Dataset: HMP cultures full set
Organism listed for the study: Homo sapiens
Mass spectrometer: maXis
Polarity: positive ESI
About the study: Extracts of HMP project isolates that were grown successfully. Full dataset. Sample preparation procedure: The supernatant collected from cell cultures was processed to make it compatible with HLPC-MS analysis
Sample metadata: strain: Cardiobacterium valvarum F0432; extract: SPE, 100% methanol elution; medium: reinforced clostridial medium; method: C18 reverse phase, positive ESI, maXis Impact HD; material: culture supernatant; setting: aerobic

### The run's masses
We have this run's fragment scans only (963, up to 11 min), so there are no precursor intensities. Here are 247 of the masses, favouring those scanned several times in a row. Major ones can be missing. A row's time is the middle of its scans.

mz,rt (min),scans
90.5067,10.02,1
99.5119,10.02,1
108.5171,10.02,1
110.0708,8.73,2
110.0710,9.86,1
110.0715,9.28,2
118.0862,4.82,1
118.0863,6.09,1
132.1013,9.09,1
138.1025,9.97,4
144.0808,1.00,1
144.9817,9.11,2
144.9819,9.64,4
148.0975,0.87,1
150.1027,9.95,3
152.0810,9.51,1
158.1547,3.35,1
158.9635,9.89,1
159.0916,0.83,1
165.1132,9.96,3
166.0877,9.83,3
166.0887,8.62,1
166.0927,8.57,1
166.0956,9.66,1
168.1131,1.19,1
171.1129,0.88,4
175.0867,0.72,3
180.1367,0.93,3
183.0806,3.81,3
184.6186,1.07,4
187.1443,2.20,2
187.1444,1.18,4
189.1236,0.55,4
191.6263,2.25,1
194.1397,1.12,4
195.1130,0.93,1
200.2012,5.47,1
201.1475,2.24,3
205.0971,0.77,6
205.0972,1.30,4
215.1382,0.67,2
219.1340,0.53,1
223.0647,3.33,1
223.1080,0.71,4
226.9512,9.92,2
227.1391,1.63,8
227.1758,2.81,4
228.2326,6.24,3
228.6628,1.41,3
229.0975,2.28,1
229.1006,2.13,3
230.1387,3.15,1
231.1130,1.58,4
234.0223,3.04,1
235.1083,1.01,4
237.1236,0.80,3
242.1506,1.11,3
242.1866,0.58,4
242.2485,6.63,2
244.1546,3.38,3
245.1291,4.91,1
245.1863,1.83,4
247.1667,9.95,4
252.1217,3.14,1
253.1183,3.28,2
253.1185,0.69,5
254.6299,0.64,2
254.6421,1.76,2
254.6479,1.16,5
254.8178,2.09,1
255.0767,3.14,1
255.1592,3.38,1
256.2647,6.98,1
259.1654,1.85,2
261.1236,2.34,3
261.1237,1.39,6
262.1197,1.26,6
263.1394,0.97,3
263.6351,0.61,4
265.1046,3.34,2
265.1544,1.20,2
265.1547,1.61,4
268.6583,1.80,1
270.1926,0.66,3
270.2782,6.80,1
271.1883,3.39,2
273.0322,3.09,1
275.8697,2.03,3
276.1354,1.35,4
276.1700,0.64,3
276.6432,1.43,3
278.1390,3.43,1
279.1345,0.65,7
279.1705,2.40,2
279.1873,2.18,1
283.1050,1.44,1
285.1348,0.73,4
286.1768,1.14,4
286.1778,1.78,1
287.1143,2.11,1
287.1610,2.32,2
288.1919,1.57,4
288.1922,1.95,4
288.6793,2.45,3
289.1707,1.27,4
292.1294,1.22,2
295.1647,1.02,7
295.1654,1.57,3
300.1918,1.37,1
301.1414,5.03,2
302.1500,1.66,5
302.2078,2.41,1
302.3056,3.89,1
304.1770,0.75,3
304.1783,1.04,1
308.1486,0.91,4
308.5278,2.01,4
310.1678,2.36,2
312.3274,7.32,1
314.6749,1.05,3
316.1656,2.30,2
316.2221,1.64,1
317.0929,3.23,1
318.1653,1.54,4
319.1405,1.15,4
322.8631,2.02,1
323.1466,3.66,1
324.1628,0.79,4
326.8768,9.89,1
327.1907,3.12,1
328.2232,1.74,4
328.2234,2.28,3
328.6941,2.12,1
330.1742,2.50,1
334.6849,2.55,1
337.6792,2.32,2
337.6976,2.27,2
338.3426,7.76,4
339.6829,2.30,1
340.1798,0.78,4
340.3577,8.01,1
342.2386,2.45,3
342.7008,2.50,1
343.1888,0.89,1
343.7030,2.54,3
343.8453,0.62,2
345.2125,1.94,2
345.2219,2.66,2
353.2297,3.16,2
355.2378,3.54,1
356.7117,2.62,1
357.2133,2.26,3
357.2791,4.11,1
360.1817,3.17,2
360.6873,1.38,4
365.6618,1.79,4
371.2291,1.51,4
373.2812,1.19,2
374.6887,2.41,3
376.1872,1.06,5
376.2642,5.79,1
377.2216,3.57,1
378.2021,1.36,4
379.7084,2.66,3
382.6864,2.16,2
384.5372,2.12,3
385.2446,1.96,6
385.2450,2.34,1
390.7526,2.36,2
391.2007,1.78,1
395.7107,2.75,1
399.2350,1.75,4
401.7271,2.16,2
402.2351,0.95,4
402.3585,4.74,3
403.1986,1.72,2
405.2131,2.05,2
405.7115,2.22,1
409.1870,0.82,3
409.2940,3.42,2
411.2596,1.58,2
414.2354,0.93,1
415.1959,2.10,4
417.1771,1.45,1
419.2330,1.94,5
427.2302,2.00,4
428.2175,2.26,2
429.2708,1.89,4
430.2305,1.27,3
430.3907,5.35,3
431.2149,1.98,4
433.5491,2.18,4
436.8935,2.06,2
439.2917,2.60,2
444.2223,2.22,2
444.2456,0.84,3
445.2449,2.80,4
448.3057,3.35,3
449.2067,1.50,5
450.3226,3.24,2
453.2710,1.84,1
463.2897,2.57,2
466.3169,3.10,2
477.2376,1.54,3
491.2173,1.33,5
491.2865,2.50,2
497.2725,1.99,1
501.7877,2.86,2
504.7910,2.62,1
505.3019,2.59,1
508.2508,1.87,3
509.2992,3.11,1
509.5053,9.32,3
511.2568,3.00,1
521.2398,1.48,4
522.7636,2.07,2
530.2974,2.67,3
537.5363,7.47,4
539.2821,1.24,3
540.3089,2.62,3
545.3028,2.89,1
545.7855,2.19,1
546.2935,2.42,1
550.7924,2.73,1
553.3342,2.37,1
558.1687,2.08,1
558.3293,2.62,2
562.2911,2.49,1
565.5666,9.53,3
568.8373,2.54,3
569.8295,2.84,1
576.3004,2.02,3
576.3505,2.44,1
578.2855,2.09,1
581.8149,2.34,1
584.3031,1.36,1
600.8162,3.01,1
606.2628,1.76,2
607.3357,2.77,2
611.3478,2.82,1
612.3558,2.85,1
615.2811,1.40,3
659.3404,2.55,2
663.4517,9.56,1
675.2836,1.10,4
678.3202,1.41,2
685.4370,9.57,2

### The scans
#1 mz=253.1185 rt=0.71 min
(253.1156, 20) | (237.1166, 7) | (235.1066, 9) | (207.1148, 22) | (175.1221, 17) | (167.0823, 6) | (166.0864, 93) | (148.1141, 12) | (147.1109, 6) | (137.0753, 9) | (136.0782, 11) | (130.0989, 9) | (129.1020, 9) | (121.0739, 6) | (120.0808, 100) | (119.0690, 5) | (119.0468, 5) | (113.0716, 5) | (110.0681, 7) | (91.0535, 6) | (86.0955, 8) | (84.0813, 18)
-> Tentatively Ser-phe, NC(CO)C(=O)NC(Cc1ccccc1)C(=O)O or a related isomer (C12H16N2O4, [M+H]+). Class: Carboxylic acids and derivatives.
Fragment ions:
  253.1156 C12H17N2O4+ (precursor)
  235.1066 C12H15N2O3+ loss of H2O
  175.1221 C11H15N2+ loss of CH2O4
  167.0823 C8H11N2O2+ loss of C4H6O2
  166.0864 C9H12NO2+ loss of C3H5NO2
  119.0690 C5H11O3+ loss of C7H6N2O
  113.0716 C5H9N2O+ loss of C7H8O3
  91.0535 C7H7+ loss of C5H10N2O4
  86.0955 C5H12N+ loss of C7H5NO4
  84.0813 C5H10N+ loss of C7H7NO4

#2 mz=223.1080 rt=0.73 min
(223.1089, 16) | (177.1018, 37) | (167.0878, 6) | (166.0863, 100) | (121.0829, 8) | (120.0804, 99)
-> [M+H]+ of Glycyl-L-phenylalanine (C11H14N2O3); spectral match. O=C(CN)NC(Cc1ccccc1)C(=O)O.
Fragment ions:
  223.1089 C11H15N2O3+ (precursor)
  177.1018 C10H13N2O+ loss of CH2O2
  166.0863 C9H12NO2+ (*NC(Cc1ccccc1)C(=O)O)

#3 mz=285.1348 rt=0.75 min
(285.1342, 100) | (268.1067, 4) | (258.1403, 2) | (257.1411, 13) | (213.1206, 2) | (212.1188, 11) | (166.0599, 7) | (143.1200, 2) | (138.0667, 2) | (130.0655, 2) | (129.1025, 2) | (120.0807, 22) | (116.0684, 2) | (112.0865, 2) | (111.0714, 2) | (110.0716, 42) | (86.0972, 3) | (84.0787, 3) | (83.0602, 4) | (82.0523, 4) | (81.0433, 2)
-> Tentatively CYCLO(-HIS-PHE), O=C1NC(Cc2cnc[nH]2)C(=O)NC1Cc1ccccc1 or a related isomer (C15H16N4O2, [M+H]+). Class: Carboxylic acids and derivatives.
Fragment ions:
  285.1342 C15H17N4O2+ (precursor)
  268.1067 C15H14N3O2+ loss of NH3
  257.1411 C14H17N4O+ loss of CO
  212.1188 C13H14N3+ loss of C2H3NO2
  166.0599 C7H8N3O2+ loss of C8H9N
  138.0667 C6H8N3O+ loss of C9H9NO
  130.0655 C9H8N+ loss of C6H9N3O2
  112.0865 C5H10N3+ loss of C10H7NO2
  110.0716 C5H8N3+ loss of C10H9NO2
  86.0972 C5H12N+ loss of C10H5N3O2
  83.0602 C4H7N2+

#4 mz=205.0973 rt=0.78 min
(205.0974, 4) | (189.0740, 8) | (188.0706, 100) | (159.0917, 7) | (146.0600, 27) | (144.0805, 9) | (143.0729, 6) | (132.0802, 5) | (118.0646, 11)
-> Neutral formula C11H12N2O2 ([M+H]+); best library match Tryptophan, SMILES c1cccc2[nH]cc(CC(N)C(=O)O)c12. The isomer O=C(O)CNCc1c[nH]c2ccccc12 fits about as well. Compound class: Indoles and derivatives.
Fragment ions:
  205.0974 C11H13N2O2+ (precursor)
  188.0706 C11H10NO2+ loss of NH3
  159.0917 C10H11N2+ loss of CH2O2
  146.0600 C9H8NO+ loss of C2H5NO
  144.0805 C10H10N+ loss of CH3NO2
  132.0802 C9H10N+ loss of C2H3NO2
  118.0646 C8H8N+ loss of C3H5NO2

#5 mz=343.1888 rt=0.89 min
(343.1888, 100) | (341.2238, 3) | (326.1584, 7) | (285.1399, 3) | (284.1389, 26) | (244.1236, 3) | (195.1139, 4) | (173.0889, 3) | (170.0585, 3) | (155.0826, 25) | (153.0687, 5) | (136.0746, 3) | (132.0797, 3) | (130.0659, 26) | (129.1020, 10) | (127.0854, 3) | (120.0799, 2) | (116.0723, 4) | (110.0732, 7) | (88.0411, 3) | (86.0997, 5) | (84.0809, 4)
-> Tentatively NC(N)=NCCCC1NC(=O)C(Cc2c[nH]c3ccccc23)NC1=O or a related isomer (C17H22N6O2, [M+H]+). Class: Indoles and derivatives. This scan alone may not settle the call.
Fragment ions:
  343.1888 C17H23N6O2+ (precursor)
  326.1584 C17H20N5O2+ loss of NH3
  284.1389 C16H18N3O2+ loss of CH5N3
  195.1139 C10H15N2O2+ loss of C7H8N4
  170.0585 C9H6N4+•
  155.0826 C7H11N2O2+ loss of C10H12N4
  153.0687 C12H9+ loss of C5H14N6O2
  132.0797 C9H10N+
  130.0659 C9H8N+
  84.0809 C5H10N+

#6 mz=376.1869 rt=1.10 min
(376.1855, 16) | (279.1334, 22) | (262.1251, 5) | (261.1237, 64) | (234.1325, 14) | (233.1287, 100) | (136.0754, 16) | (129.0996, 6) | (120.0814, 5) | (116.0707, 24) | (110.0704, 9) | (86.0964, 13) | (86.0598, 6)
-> [M+H]+ of C19H25N3O5; probably Pro-Tyr-Pro, O=C(NC(Cc1ccc(O)cc1)C(=O)N1CCCC1C(=O)O)C1CCCN1 or a near isomer.
Fragment ions:
  376.1855 C19H26N3O5+ (precursor)
  279.1334 C14H19N2O4+ loss of C5H7NO
  261.1237 C14H17N2O3+ loss of C5H9NO2
  233.1287 C13H17N2O2+ loss of C6H9NO3
  136.0754 C8H10NO+
  116.0707 C5H10NO2+
  110.0704 C5H8N3+
  86.0964 C5H12N+
  86.0598 C4H8NO+

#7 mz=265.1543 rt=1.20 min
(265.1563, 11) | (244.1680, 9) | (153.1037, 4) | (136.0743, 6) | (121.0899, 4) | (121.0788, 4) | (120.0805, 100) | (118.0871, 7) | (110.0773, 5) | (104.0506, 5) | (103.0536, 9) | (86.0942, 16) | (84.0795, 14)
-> [M+H]+ of C14H20N2O3; probably Phenylalanylvaline, CC(C)C(NC(=O)C(N)Cc1ccccc1)C(=O)O or a near isomer. Class: Carboxylic acids and derivatives.
Fragment ions:
  265.1563 C14H21N2O3+ (precursor)
  136.0743 C8H10NO+ loss of C6H11NO2
  118.0871 C5H12NO2+ loss of C9H9NO
  104.0506 C7H6N+ loss of C7H15NO3
  103.0536 C8H7+ loss of C6H14N2O3
  84.0795 C5H10N+ loss of C9H11NO3

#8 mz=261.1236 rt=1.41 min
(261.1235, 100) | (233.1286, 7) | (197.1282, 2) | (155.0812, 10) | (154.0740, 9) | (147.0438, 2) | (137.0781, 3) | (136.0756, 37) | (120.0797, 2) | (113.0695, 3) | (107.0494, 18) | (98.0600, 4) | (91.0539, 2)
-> Tentative: cyclo(tyrosyl-prolyl) (C14H16N2O3, [M+H]+), O=C1C(Cc2ccc(O)cc2)N=C(O)C2CCCN12, or a close isomer. Belongs to Organic acids and derivatives > Carboxylic acids and derivatives.
Fragment ions:
  261.1235 C14H17N2O3+ (precursor)
  233.1286 C13H17N2O2+ loss of CO
  155.0812 C7H11N2O2+ loss of C7H6O
  154.0740 C7H10N2O2+•
  147.0438 C9H7O2+ loss of C5H10N2O
  136.0756 C8H10NO+ loss of C6H7NO2
  107.0494 C7H7O+ loss of C7H10N2O2
  98.0600 C5H8NO+ loss of C9H9NO2
  91.0539 C7H7+ loss of C7H10N2O3

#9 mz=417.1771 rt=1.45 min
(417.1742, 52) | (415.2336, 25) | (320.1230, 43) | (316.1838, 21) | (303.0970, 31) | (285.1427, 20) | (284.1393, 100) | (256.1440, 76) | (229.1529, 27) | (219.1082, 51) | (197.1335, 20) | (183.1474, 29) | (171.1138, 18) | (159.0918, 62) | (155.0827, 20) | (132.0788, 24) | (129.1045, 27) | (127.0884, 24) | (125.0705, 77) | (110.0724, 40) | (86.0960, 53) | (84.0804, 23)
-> Tentatively O=C(O)CC(NC(=O)C(Cc1c[nH]c2ccccc12)NC(=O)C1CCCN1)C(=O)O or a related isomer (C20H24N4O6, [M+H]+).
Fragment ions:
  417.1742 C20H25N4O6+ (precursor)
  320.1230 C15H18N3O5+ loss of C5H7NO
  303.0970 C15H15N2O5+ loss of C5H10N2O
  284.1393 C16H18N3O2+ loss of C4H7NO4
  256.1440 C15H18N3O+ loss of C5H7NO5
  219.1082 C7H15N4O4+ loss of C13H10O2
  197.1335 C15H17+
  171.1138 C8H15N2O2+
  159.0918 C10H11N2+
  125.0705 C6H9N2O+
  86.0960 C5H12N+
  84.0804 C5H10N+

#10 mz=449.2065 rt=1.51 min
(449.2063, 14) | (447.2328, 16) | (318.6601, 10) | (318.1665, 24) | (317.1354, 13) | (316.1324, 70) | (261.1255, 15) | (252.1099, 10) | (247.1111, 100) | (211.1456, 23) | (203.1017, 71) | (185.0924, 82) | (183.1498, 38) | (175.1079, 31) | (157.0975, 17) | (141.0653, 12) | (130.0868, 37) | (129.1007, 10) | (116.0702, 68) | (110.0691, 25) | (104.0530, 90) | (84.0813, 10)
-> [M+H]+ of C18H32N4O7S; probably CSCCC(NC(=O)C(NC(=O)C(N)C(C)O)C(C)O)C(=O)N1CCCC1C(=O)O or a near isomer. Class: Carboxylic acids and derivatives.
Fragment ions:
  449.2063 C18H33N4O7S+ (precursor)
  318.1665 C13H24N3O6+ loss of C5H9NOS
  316.1324 C13H22N3O4S+ loss of C5H11NO3
  261.1255 C11H21N2O3S+ loss of C7H12N2O4
  252.1099 C12H16N2O4+•
  247.1111 C10H19N2O3S+
  203.1017 C8H15N2O4+
  185.0924 C8H13N2O3+
  183.1498 C10H19N2O+
  175.1079 C7H15N2O3+
  157.0975 C7H13N2O2+
  141.0653 C6H9N2O2+
  130.0868 C6H12NO2+
  116.0702 C5H10NO2+
  104.0530 C4H10NS+
  84.0813 C5H10N+

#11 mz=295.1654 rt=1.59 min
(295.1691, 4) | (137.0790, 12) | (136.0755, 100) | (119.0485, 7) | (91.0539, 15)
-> C15H22N2O4, seen as [M+H]+. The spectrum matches H-Tyr-Leu-OH, CC(C)CC(NC(=O)C(N)Cc1ccc(O)cc1)C(=O)O (MSI level 2). The spectrum does not separate it from H-Tyr-Ile-OH (CCC(C)C(NC(=O)C(N)Cc1ccc(O)cc1)C(=O)O). Compound class: Organic acids and derivatives / Carboxylic acids and derivatives.
Fragment ions:
  136.0755 C8H10NO+ loss of C7H13NO3
  119.0485 C8H7O+ loss of C7H16N2O3
  91.0539 C7H7+

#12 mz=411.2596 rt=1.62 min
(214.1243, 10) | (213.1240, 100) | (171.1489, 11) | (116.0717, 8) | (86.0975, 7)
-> [M+H]+ of C20H34N4O5; probably CC(C)C(N)C(=O)NC(C(=O)N1CCCC1C(=O)N1CCCC1C(=O)O)C(C)C or a near isomer. Class: Polypeptides.
Fragment ions:
  213.1240 C10H17N2O3+ loss of C10H18N2O2
  171.1489 C9H19N2O+
  86.0975 C5H12N+

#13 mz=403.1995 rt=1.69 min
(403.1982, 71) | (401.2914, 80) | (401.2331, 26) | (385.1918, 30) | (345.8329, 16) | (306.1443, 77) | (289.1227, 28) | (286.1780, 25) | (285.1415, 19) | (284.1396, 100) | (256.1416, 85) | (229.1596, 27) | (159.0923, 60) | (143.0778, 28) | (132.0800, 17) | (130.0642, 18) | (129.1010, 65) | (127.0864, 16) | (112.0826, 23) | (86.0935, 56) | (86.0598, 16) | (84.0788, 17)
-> Tentatively CC(O)C(NC(=O)C(Cc1c[nH]c2ccccc12)NC(=O)C1CCCN1)C(=O)O or a related isomer (C20H26N4O5, [M+H]+). Class: Carboxylic acids and derivatives. This scan alone may not settle the call.
Fragment ions:
  403.1982 C20H27N4O5+ (precursor)
  306.1443 C15H20N3O4+ loss of C5H7NO
  289.1227 C18H15N3O+•
  284.1396 C16H18N3O2+ loss of C4H9NO3
  256.1416 C12H20N2O4+•
  229.1596 C16H21O+ loss of C4H6N4O4
  159.0923 C10H11N2+
  132.0800 C9H10N+
  130.0642 C9H8N+
  127.0864 C6H11N2O+
  86.0598 C4H8NO+

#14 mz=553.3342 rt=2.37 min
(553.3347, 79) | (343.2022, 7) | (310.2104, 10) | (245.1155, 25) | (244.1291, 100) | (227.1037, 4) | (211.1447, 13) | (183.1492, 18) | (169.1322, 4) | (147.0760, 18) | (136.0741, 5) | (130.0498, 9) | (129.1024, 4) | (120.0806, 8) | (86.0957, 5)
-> Tentatively CC(C)CC(N)C(=O)N1CCCC1C(=O)NC(C(=O)N1CCCC1C(=O)NC(CCC(N)=O)C(=O)O)C(C)C or a related isomer (C26H44N6O7, [M+H]+).
Fragment ions:
  553.3347 C26H45N6O7+ (precursor)
  343.2022 C20H27N2O3+
  244.1291 C10H18N3O4+
  211.1447 C11H19N2O2+
  183.1492 C10H19N2O+
  147.0760 C5H11N2O3+
  130.0498 C5H8NO3+
  86.0957 C5H12N+

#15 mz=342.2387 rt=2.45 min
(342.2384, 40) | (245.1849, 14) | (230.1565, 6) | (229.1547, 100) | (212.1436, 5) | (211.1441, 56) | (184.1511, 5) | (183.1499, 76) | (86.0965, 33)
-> Tentative: diprotin A (C17H31N3O4, [M+H]+), CCC(C)C(N)C(=O)N1CCCC1C(=O)NC(C(=O)O)C(C)CC, or a close isomer.
Fragment ions:
  342.2384 C17H32N3O4+ (precursor)
  229.1547 C11H21N2O3+ loss of C6H11NO
  211.1441 C11H19N2O2+ loss of C6H13NO2
  183.1499 C10H19N2O+ loss of C7H13NO3
  86.0965 C5H12N+

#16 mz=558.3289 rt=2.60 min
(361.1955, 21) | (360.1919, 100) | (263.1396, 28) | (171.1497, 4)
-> [M+H]+ of C29H43N5O6; probably CC(C)C(N)C(=O)NC(C(=O)N1CCCC1C(=O)N1CCCC1C(=O)NC(Cc1ccccc1)C(=O)O)C(C)C or a near isomer. Class: Polypeptides.
Fragment ions:
  360.1919 C19H26N3O4+ loss of C10H18N2O2
  263.1396 C14H19N2O3+
  171.1497 C9H19N2O+

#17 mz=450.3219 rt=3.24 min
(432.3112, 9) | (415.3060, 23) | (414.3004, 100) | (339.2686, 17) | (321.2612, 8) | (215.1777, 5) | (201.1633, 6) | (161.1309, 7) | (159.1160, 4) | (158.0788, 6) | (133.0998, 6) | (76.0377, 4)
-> C26H43NO5, [M+H]+: Glycoursodeoxycholic acid or an isomer (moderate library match). CC(CCC(=O)NCC(=O)O)C1CCC2C3C(O)CC4CC(O)CCC4(C)C3CCC12C Could also be glycodeoxycholic acid (CC(CCC(=O)NCC(=O)O)C1CCC2C3CCC4CC(O)CCC4(C)C3CC(O)C12C). (Lipids and lipid-like molecules / Steroids and steroid derivatives).
Fragment ions:
  432.3112 C26H42NO4+ loss of H2O
  414.3004 C26H40NO3+ loss of 2 H2O
  339.2686 C24H35O+
  321.2612 C17H37O5+ loss of C9H7N
  215.1777 C16H23+
  201.1633 C15H21+

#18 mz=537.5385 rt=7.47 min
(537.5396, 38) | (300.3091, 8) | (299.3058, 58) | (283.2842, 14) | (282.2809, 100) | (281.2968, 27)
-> Tentatively N-[2-(hexadecanoylamino)ethyl]hexadecanamide, CCCCCCCCCCCCCCCC(=O)NCCNC(=O)CCCCCCCCCCCCCCC or a related isomer (C34H68N2O2, [M+H]+). Class: Fatty Acyls.
Fragment ions:
  537.5396 C34H69N2O2+ (precursor)
  299.3058 C18H39N2O+
  282.2809 C18H36NO+
  281.2968 C18H37N2+

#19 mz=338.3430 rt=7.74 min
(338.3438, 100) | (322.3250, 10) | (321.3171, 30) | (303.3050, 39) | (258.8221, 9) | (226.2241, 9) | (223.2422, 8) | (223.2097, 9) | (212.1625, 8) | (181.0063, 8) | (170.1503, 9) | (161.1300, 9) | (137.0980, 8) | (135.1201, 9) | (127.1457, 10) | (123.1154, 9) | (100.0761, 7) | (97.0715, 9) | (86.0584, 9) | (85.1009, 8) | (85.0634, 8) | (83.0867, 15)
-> Probably FA 22:1 amide, C22H43NO, as [M+H]+.

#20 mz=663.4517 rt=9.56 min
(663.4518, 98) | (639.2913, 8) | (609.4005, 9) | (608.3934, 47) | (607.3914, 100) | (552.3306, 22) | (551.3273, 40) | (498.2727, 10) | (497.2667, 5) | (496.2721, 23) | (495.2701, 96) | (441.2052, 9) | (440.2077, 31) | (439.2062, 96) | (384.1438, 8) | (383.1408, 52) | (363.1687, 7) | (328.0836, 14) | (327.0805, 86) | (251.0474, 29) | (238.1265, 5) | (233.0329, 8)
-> [M+H]+ of C42H63O4P, probably Tris(2,4-di-tert-butylphenyl)phosphate, CC(C)(C)c1ccc(OP(=O)(Oc2ccc(C(C)(C)C)cc2C(C)(C)C)Oc2ccc(C(C)(C)C)cc2C(C)(C)C)c(C(C)(C)C)c1.

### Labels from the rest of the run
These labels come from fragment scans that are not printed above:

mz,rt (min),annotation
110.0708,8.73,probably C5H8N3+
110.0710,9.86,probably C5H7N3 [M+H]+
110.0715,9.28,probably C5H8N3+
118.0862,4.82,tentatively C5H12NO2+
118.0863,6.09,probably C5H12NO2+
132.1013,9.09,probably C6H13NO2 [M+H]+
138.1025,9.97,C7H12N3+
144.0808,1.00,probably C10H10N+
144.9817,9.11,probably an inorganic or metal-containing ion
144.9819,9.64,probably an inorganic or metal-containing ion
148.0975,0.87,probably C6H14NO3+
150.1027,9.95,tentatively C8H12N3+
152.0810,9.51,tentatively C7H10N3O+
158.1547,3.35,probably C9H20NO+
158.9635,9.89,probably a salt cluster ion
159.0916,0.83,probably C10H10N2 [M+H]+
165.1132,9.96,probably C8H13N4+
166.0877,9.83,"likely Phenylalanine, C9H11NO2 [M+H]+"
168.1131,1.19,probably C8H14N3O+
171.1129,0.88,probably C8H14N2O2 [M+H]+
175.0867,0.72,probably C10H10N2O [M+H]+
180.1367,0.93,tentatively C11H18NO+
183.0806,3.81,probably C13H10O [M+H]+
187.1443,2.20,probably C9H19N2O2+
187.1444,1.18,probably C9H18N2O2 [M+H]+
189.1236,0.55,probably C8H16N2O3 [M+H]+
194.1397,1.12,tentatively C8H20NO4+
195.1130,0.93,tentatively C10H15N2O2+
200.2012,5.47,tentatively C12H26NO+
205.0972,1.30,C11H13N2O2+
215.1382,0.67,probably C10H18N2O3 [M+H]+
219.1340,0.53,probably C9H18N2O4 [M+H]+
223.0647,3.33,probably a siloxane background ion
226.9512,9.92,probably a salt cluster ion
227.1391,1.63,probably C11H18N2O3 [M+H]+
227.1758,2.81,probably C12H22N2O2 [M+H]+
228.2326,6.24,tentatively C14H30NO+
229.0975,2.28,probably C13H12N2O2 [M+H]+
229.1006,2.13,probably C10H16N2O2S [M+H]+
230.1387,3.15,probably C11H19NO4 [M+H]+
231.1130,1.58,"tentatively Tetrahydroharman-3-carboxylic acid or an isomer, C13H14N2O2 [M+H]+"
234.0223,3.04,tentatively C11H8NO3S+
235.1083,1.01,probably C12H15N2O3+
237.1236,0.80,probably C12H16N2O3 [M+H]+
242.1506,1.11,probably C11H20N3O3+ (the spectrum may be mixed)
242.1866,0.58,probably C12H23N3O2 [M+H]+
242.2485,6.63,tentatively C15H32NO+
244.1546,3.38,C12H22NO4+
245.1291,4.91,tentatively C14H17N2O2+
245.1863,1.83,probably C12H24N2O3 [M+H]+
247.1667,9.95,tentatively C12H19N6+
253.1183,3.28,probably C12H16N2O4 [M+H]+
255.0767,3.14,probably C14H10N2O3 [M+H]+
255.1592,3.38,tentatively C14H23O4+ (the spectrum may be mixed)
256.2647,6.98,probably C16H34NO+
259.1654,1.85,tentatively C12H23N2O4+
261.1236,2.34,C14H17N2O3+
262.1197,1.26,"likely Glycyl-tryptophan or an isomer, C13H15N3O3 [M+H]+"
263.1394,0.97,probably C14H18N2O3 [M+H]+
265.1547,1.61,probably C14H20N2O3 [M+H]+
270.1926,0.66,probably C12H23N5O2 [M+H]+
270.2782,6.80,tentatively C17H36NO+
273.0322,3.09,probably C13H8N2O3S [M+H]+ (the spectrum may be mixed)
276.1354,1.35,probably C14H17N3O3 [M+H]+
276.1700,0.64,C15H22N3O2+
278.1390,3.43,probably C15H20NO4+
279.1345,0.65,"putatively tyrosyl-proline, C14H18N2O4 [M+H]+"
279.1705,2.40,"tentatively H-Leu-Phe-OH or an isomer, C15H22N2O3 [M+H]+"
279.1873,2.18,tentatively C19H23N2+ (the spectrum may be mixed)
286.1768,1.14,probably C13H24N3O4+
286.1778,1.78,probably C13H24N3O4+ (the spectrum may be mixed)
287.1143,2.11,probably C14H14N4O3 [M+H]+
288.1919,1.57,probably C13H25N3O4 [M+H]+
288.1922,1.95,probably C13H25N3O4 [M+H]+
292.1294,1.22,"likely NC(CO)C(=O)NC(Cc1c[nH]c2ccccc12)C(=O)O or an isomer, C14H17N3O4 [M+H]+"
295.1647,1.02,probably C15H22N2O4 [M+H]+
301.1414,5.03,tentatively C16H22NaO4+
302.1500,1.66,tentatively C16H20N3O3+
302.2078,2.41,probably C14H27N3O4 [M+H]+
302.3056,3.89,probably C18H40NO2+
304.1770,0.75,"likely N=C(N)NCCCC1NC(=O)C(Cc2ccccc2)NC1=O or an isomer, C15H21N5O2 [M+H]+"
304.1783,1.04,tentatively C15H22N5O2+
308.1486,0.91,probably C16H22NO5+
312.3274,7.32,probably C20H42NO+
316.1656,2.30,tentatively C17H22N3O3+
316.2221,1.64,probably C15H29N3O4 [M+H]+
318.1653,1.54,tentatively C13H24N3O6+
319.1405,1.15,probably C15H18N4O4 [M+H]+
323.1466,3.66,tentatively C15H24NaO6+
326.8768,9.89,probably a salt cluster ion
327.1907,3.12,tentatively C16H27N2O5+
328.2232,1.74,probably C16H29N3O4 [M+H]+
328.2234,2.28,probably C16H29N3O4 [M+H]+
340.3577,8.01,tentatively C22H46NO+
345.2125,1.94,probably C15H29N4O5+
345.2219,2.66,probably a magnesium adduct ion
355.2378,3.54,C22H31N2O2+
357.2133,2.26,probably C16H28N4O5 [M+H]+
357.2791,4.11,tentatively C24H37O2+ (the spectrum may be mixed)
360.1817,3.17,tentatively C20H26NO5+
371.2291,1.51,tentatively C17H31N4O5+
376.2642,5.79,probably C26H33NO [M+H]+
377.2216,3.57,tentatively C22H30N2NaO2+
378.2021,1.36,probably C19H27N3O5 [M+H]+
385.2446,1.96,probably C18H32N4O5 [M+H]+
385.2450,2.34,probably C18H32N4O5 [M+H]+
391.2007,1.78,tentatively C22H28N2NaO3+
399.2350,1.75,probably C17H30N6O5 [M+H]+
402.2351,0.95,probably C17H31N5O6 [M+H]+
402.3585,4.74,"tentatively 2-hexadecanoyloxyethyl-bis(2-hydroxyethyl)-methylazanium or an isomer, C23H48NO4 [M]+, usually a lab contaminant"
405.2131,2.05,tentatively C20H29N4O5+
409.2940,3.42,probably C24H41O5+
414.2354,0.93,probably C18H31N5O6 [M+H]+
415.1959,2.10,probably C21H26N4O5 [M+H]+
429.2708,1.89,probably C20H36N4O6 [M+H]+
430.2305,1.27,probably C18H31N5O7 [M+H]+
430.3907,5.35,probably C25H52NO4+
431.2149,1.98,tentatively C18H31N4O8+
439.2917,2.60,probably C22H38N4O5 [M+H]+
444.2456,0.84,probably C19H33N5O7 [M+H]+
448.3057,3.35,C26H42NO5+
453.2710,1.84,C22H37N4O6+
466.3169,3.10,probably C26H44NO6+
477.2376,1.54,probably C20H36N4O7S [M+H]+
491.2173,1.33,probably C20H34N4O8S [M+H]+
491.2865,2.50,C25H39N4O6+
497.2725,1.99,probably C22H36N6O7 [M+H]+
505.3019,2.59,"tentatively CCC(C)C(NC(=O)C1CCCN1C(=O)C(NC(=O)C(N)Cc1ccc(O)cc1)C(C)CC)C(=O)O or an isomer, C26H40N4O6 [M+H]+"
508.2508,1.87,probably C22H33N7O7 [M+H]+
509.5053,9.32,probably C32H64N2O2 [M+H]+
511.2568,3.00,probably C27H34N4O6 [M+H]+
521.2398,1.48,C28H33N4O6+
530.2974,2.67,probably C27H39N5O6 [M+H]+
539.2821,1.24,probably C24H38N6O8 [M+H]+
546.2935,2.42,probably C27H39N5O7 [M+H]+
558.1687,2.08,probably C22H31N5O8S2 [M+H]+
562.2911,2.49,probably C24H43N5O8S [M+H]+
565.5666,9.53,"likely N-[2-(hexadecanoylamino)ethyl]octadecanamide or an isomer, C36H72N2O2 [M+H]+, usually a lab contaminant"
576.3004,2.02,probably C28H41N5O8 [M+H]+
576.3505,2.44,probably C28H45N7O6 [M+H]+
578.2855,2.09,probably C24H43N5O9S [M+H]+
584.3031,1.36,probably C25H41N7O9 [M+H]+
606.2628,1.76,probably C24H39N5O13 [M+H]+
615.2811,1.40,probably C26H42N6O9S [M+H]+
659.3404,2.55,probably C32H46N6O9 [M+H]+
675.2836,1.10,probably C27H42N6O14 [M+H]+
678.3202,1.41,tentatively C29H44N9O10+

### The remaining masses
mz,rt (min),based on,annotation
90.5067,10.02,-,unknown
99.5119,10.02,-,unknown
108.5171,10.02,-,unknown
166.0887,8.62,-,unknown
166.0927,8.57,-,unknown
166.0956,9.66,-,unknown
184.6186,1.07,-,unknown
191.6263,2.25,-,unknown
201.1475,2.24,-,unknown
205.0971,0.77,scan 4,"putatively Tryptophan or an isomer, C11H12N2O2 [M+H]+"
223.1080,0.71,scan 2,"putatively Glycyl-L-phenylalanine, C11H14N2O3 [M+H]+"
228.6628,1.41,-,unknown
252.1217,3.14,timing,probably [M+Na]+ of the molecule that gives 230.1387 (C11H19NO4)
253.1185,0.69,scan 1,"tentatively Ser-phe or an isomer, C12H16N2O4 [M+H]+"
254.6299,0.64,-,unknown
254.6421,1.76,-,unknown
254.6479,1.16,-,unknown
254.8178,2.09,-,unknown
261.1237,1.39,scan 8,"tentatively cyclo(tyrosyl-prolyl) or an isomer, C14H16N2O3 [M+H]+"
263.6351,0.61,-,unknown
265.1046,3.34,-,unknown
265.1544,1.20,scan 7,"likely Phenylalanylvaline or an isomer, C14H20N2O3 [M+H]+"
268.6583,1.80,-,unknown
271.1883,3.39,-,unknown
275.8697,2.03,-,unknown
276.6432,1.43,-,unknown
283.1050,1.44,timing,probably [M+Na]+ of the molecule that gives 261.1237 (tentatively cyclo(tyrosyl-prolyl) or an isomer)
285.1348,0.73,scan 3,"tentatively CYCLO(-HIS-PHE) or an isomer, C15H16N4O2 [M+H]+"
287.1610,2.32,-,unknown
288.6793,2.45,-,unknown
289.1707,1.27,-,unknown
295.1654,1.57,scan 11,"putatively H-Tyr-Leu-OH or an isomer, C15H22N2O4 [M+H]+"
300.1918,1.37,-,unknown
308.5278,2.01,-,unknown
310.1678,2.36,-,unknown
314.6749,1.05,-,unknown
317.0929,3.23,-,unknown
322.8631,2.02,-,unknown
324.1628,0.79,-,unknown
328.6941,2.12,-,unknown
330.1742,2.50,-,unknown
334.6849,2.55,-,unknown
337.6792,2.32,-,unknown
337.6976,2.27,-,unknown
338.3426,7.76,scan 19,"likely FA 22:1 amide, C22H43NO [M+H]+, usually a lab contaminant"
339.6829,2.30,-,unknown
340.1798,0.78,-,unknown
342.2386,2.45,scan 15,"tentatively diprotin A or an isomer, C17H31N3O4 [M+H]+"
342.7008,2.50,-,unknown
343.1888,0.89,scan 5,"tentatively NC(N)=NCCCC1NC(=O)C(Cc2c[nH]c3ccccc23)NC1=O or an isomer, C17H22N6O2 [M+H]+"
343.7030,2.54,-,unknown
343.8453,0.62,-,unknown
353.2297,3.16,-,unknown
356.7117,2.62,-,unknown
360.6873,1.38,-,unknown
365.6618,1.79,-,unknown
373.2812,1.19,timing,probably [2M+H]+ of the molecule that gives 187.1444 (C9H18N2O2)
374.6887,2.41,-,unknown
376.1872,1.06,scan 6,"likely Pro-Tyr-Pro or an isomer, C19H25N3O5 [M+H]+"
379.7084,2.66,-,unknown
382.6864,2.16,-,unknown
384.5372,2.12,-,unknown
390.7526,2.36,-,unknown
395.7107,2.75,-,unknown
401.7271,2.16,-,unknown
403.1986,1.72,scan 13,"tentatively CC(O)C(NC(=O)C(Cc1c[nH]c2ccccc12)NC(=O)C1CCCN1)C(=O)O or an isomer, C20H26N4O5 [M+H]+"
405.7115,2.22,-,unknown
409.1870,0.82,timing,probably [2M+H]+ of the molecule that gives 205.0971 (putatively Tryptophan or an isomer)
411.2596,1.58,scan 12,"likely CC(C)C(N)C(=O)NC(C(=O)N1CCCC1C(=O)N1CCCC1C(=O)O)C(C)C or an isomer, C20H34N4O5 [M+H]+"
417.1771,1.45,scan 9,"tentatively O=C(O)CC(NC(=O)C(Cc1c[nH]c2ccccc12)NC(=O)C1CCCN1)C(=O)O or an isomer, C20H24N4O6 [M+H]+"
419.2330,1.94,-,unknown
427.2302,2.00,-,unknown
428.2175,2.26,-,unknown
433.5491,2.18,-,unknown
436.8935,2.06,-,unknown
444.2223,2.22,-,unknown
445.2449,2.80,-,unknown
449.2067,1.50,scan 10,"likely CSCCC(NC(=O)C(NC(=O)C(N)C(C)O)C(C)O)C(=O)N1CCCC1C(=O)O or an isomer, C18H32N4O7S [M+H]+"
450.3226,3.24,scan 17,"tentatively Glycoursodeoxycholic acid or an isomer, C26H43NO5 [M+H]+"
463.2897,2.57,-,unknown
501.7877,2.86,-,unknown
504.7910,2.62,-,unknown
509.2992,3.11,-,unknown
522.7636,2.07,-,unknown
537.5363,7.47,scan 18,"tentatively N-[2-(hexadecanoylamino)ethyl]hexadecanamide or an isomer, C34H68N2O2 [M+H]+, usually a lab contaminant"
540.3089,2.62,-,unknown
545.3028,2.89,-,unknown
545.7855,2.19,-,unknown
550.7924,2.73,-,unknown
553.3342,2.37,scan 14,"tentatively CC(C)CC(N)C(=O)N1CCCC1C(=O)NC(C(=O)N1CCCC1C(=O)NC(CCC(N)=O)C(=O)O)C(C)C or an isomer, C26H44N6O7 [M+H]+"
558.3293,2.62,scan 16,"likely CC(C)C(N)C(=O)NC(C(=O)N1CCCC1C(=O)N1CCCC1C(=O)NC(Cc1ccccc1)C(=O)O)C(C)C or an isomer, C29H43N5O6 [M+H]+"
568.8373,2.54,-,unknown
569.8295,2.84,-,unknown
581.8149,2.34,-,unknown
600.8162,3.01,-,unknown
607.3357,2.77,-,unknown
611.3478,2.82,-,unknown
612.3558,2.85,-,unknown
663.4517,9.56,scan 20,"likely Tris(2,4-di-tert-butylphenyl)phosphate, C42H63O4P [M+H]+, usually a lab contaminant"
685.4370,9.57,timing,"probably [M+Na]+ of the molecule that gives 663.4517 (likely Tris(2,4-di-tert-butylphenyl)phosphate), usually a lab contaminant"

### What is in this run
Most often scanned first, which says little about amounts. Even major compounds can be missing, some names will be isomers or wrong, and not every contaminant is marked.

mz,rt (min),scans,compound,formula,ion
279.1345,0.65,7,putatively tyrosyl-proline,C14H18N2O4,[M+H]+
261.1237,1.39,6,tentatively cyclo(tyrosyl-prolyl) or an isomer,C14H16N2O3,[M+H]+
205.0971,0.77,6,putatively Tryptophan or an isomer,C11H12N2O2,[M+H]+
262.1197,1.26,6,likely Glycyl-tryptophan or an isomer,C13H15N3O3,[M+H]+
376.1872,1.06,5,likely Pro-Tyr-Pro or an isomer,C19H25N3O5,[M+H]+
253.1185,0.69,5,tentatively Ser-phe or an isomer,C12H16N2O4,[M+H]+
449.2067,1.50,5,likely CSCCC(NC(=O)C(NC(=O)C(N)C(C)O)C(C)O)C(=O)N1CCCC1C(=O)O or an isomer,C18H32N4O7S,[M+H]+
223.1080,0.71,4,putatively Glycyl-L-phenylalanine,C11H14N2O3,[M+H]+
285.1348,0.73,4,tentatively CYCLO(-HIS-PHE) or an isomer,C15H16N4O2,[M+H]+
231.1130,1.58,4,tentatively Tetrahydroharman-3-carboxylic acid or an isomer,C13H14N2O2,[M+H]+
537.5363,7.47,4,"tentatively N-[2-(hexadecanoylamino)ethyl]hexadecanamide or an isomer, usually a lab contaminant",C34H68N2O2,[M+H]+
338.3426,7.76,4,"likely FA 22:1 amide, usually a lab contaminant",C22H43NO,[M+H]+
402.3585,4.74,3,"tentatively 2-hexadecanoyloxyethyl-bis(2-hydroxyethyl)-methylazanium or an isomer, usually a lab contaminant",C23H48NO4,[M]+
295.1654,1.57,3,putatively H-Tyr-Leu-OH or an isomer,C15H22N2O4,[M+H]+
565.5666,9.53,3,"likely N-[2-(hexadecanoylamino)ethyl]octadecanamide or an isomer, usually a lab contaminant",C36H72N2O2,[M+H]+
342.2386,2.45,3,tentatively diprotin A or an isomer,C17H31N3O4,[M+H]+
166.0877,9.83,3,likely Phenylalanine,C9H11NO2,[M+H]+
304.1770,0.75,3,likely N=C(N)NCCCC1NC(=O)C(Cc2ccccc2)NC1=O or an isomer,C15H21N5O2,[M+H]+
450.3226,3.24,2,tentatively Glycoursodeoxycholic acid or an isomer,C26H43NO5,[M+H]+
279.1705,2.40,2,tentatively H-Leu-Phe-OH or an isomer,C15H22N2O3,[M+H]+
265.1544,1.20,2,likely Phenylalanylvaline or an isomer,C14H20N2O3,[M+H]+
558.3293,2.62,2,likely CC(C)C(N)C(=O)NC(C(=O)N1CCCC1C(=O)N1CCCC1C(=O)NC(Cc1ccccc1)C(=O)O)C(C)C or an isomer,C29H43N5O6,[M+H]+
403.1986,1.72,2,tentatively CC(O)C(NC(=O)C(Cc1c[nH]c2ccccc12)NC(=O)C1CCCN1)C(=O)O or an isomer,C20H26N4O5,[M+H]+
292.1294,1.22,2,likely NC(CO)C(=O)NC(Cc1c[nH]c2ccccc12)C(=O)O or an isomer,C14H17N3O4,[M+H]+
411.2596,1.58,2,likely CC(C)C(N)C(=O)NC(C(=O)N1CCCC1C(=O)N1CCCC1C(=O)O)C(C)C or an isomer,C20H34N4O5,[M+H]+
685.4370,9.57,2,"likely Tris(2,4-di-tert-butylphenyl)phosphate, usually a lab contaminant",C42H63O4P,probably [M+Na]+
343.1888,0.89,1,tentatively NC(N)=NCCCC1NC(=O)C(Cc2c[nH]c3ccccc23)NC1=O or an isomer,C17H22N6O2,[M+H]+
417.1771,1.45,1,tentatively O=C(O)CC(NC(=O)C(Cc1c[nH]c2ccccc12)NC(=O)C1CCCN1)C(=O)O or an isomer,C20H24N4O6,[M+H]+
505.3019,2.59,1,tentatively CCC(C)C(NC(=O)C1CCCN1C(=O)C(NC(=O)C(N)Cc1ccc(O)cc1)C(C)CC)C(=O)O or an isomer,C26H40N4O6,[M+H]+
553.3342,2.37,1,tentatively CC(C)CC(N)C(=O)N1CCCC1C(=O)NC(C(=O)N1CCCC1C(=O)NC(CCC(N)=O)C(=O)O)C(C)C or an isomer,C26H44N6O7,[M+H]+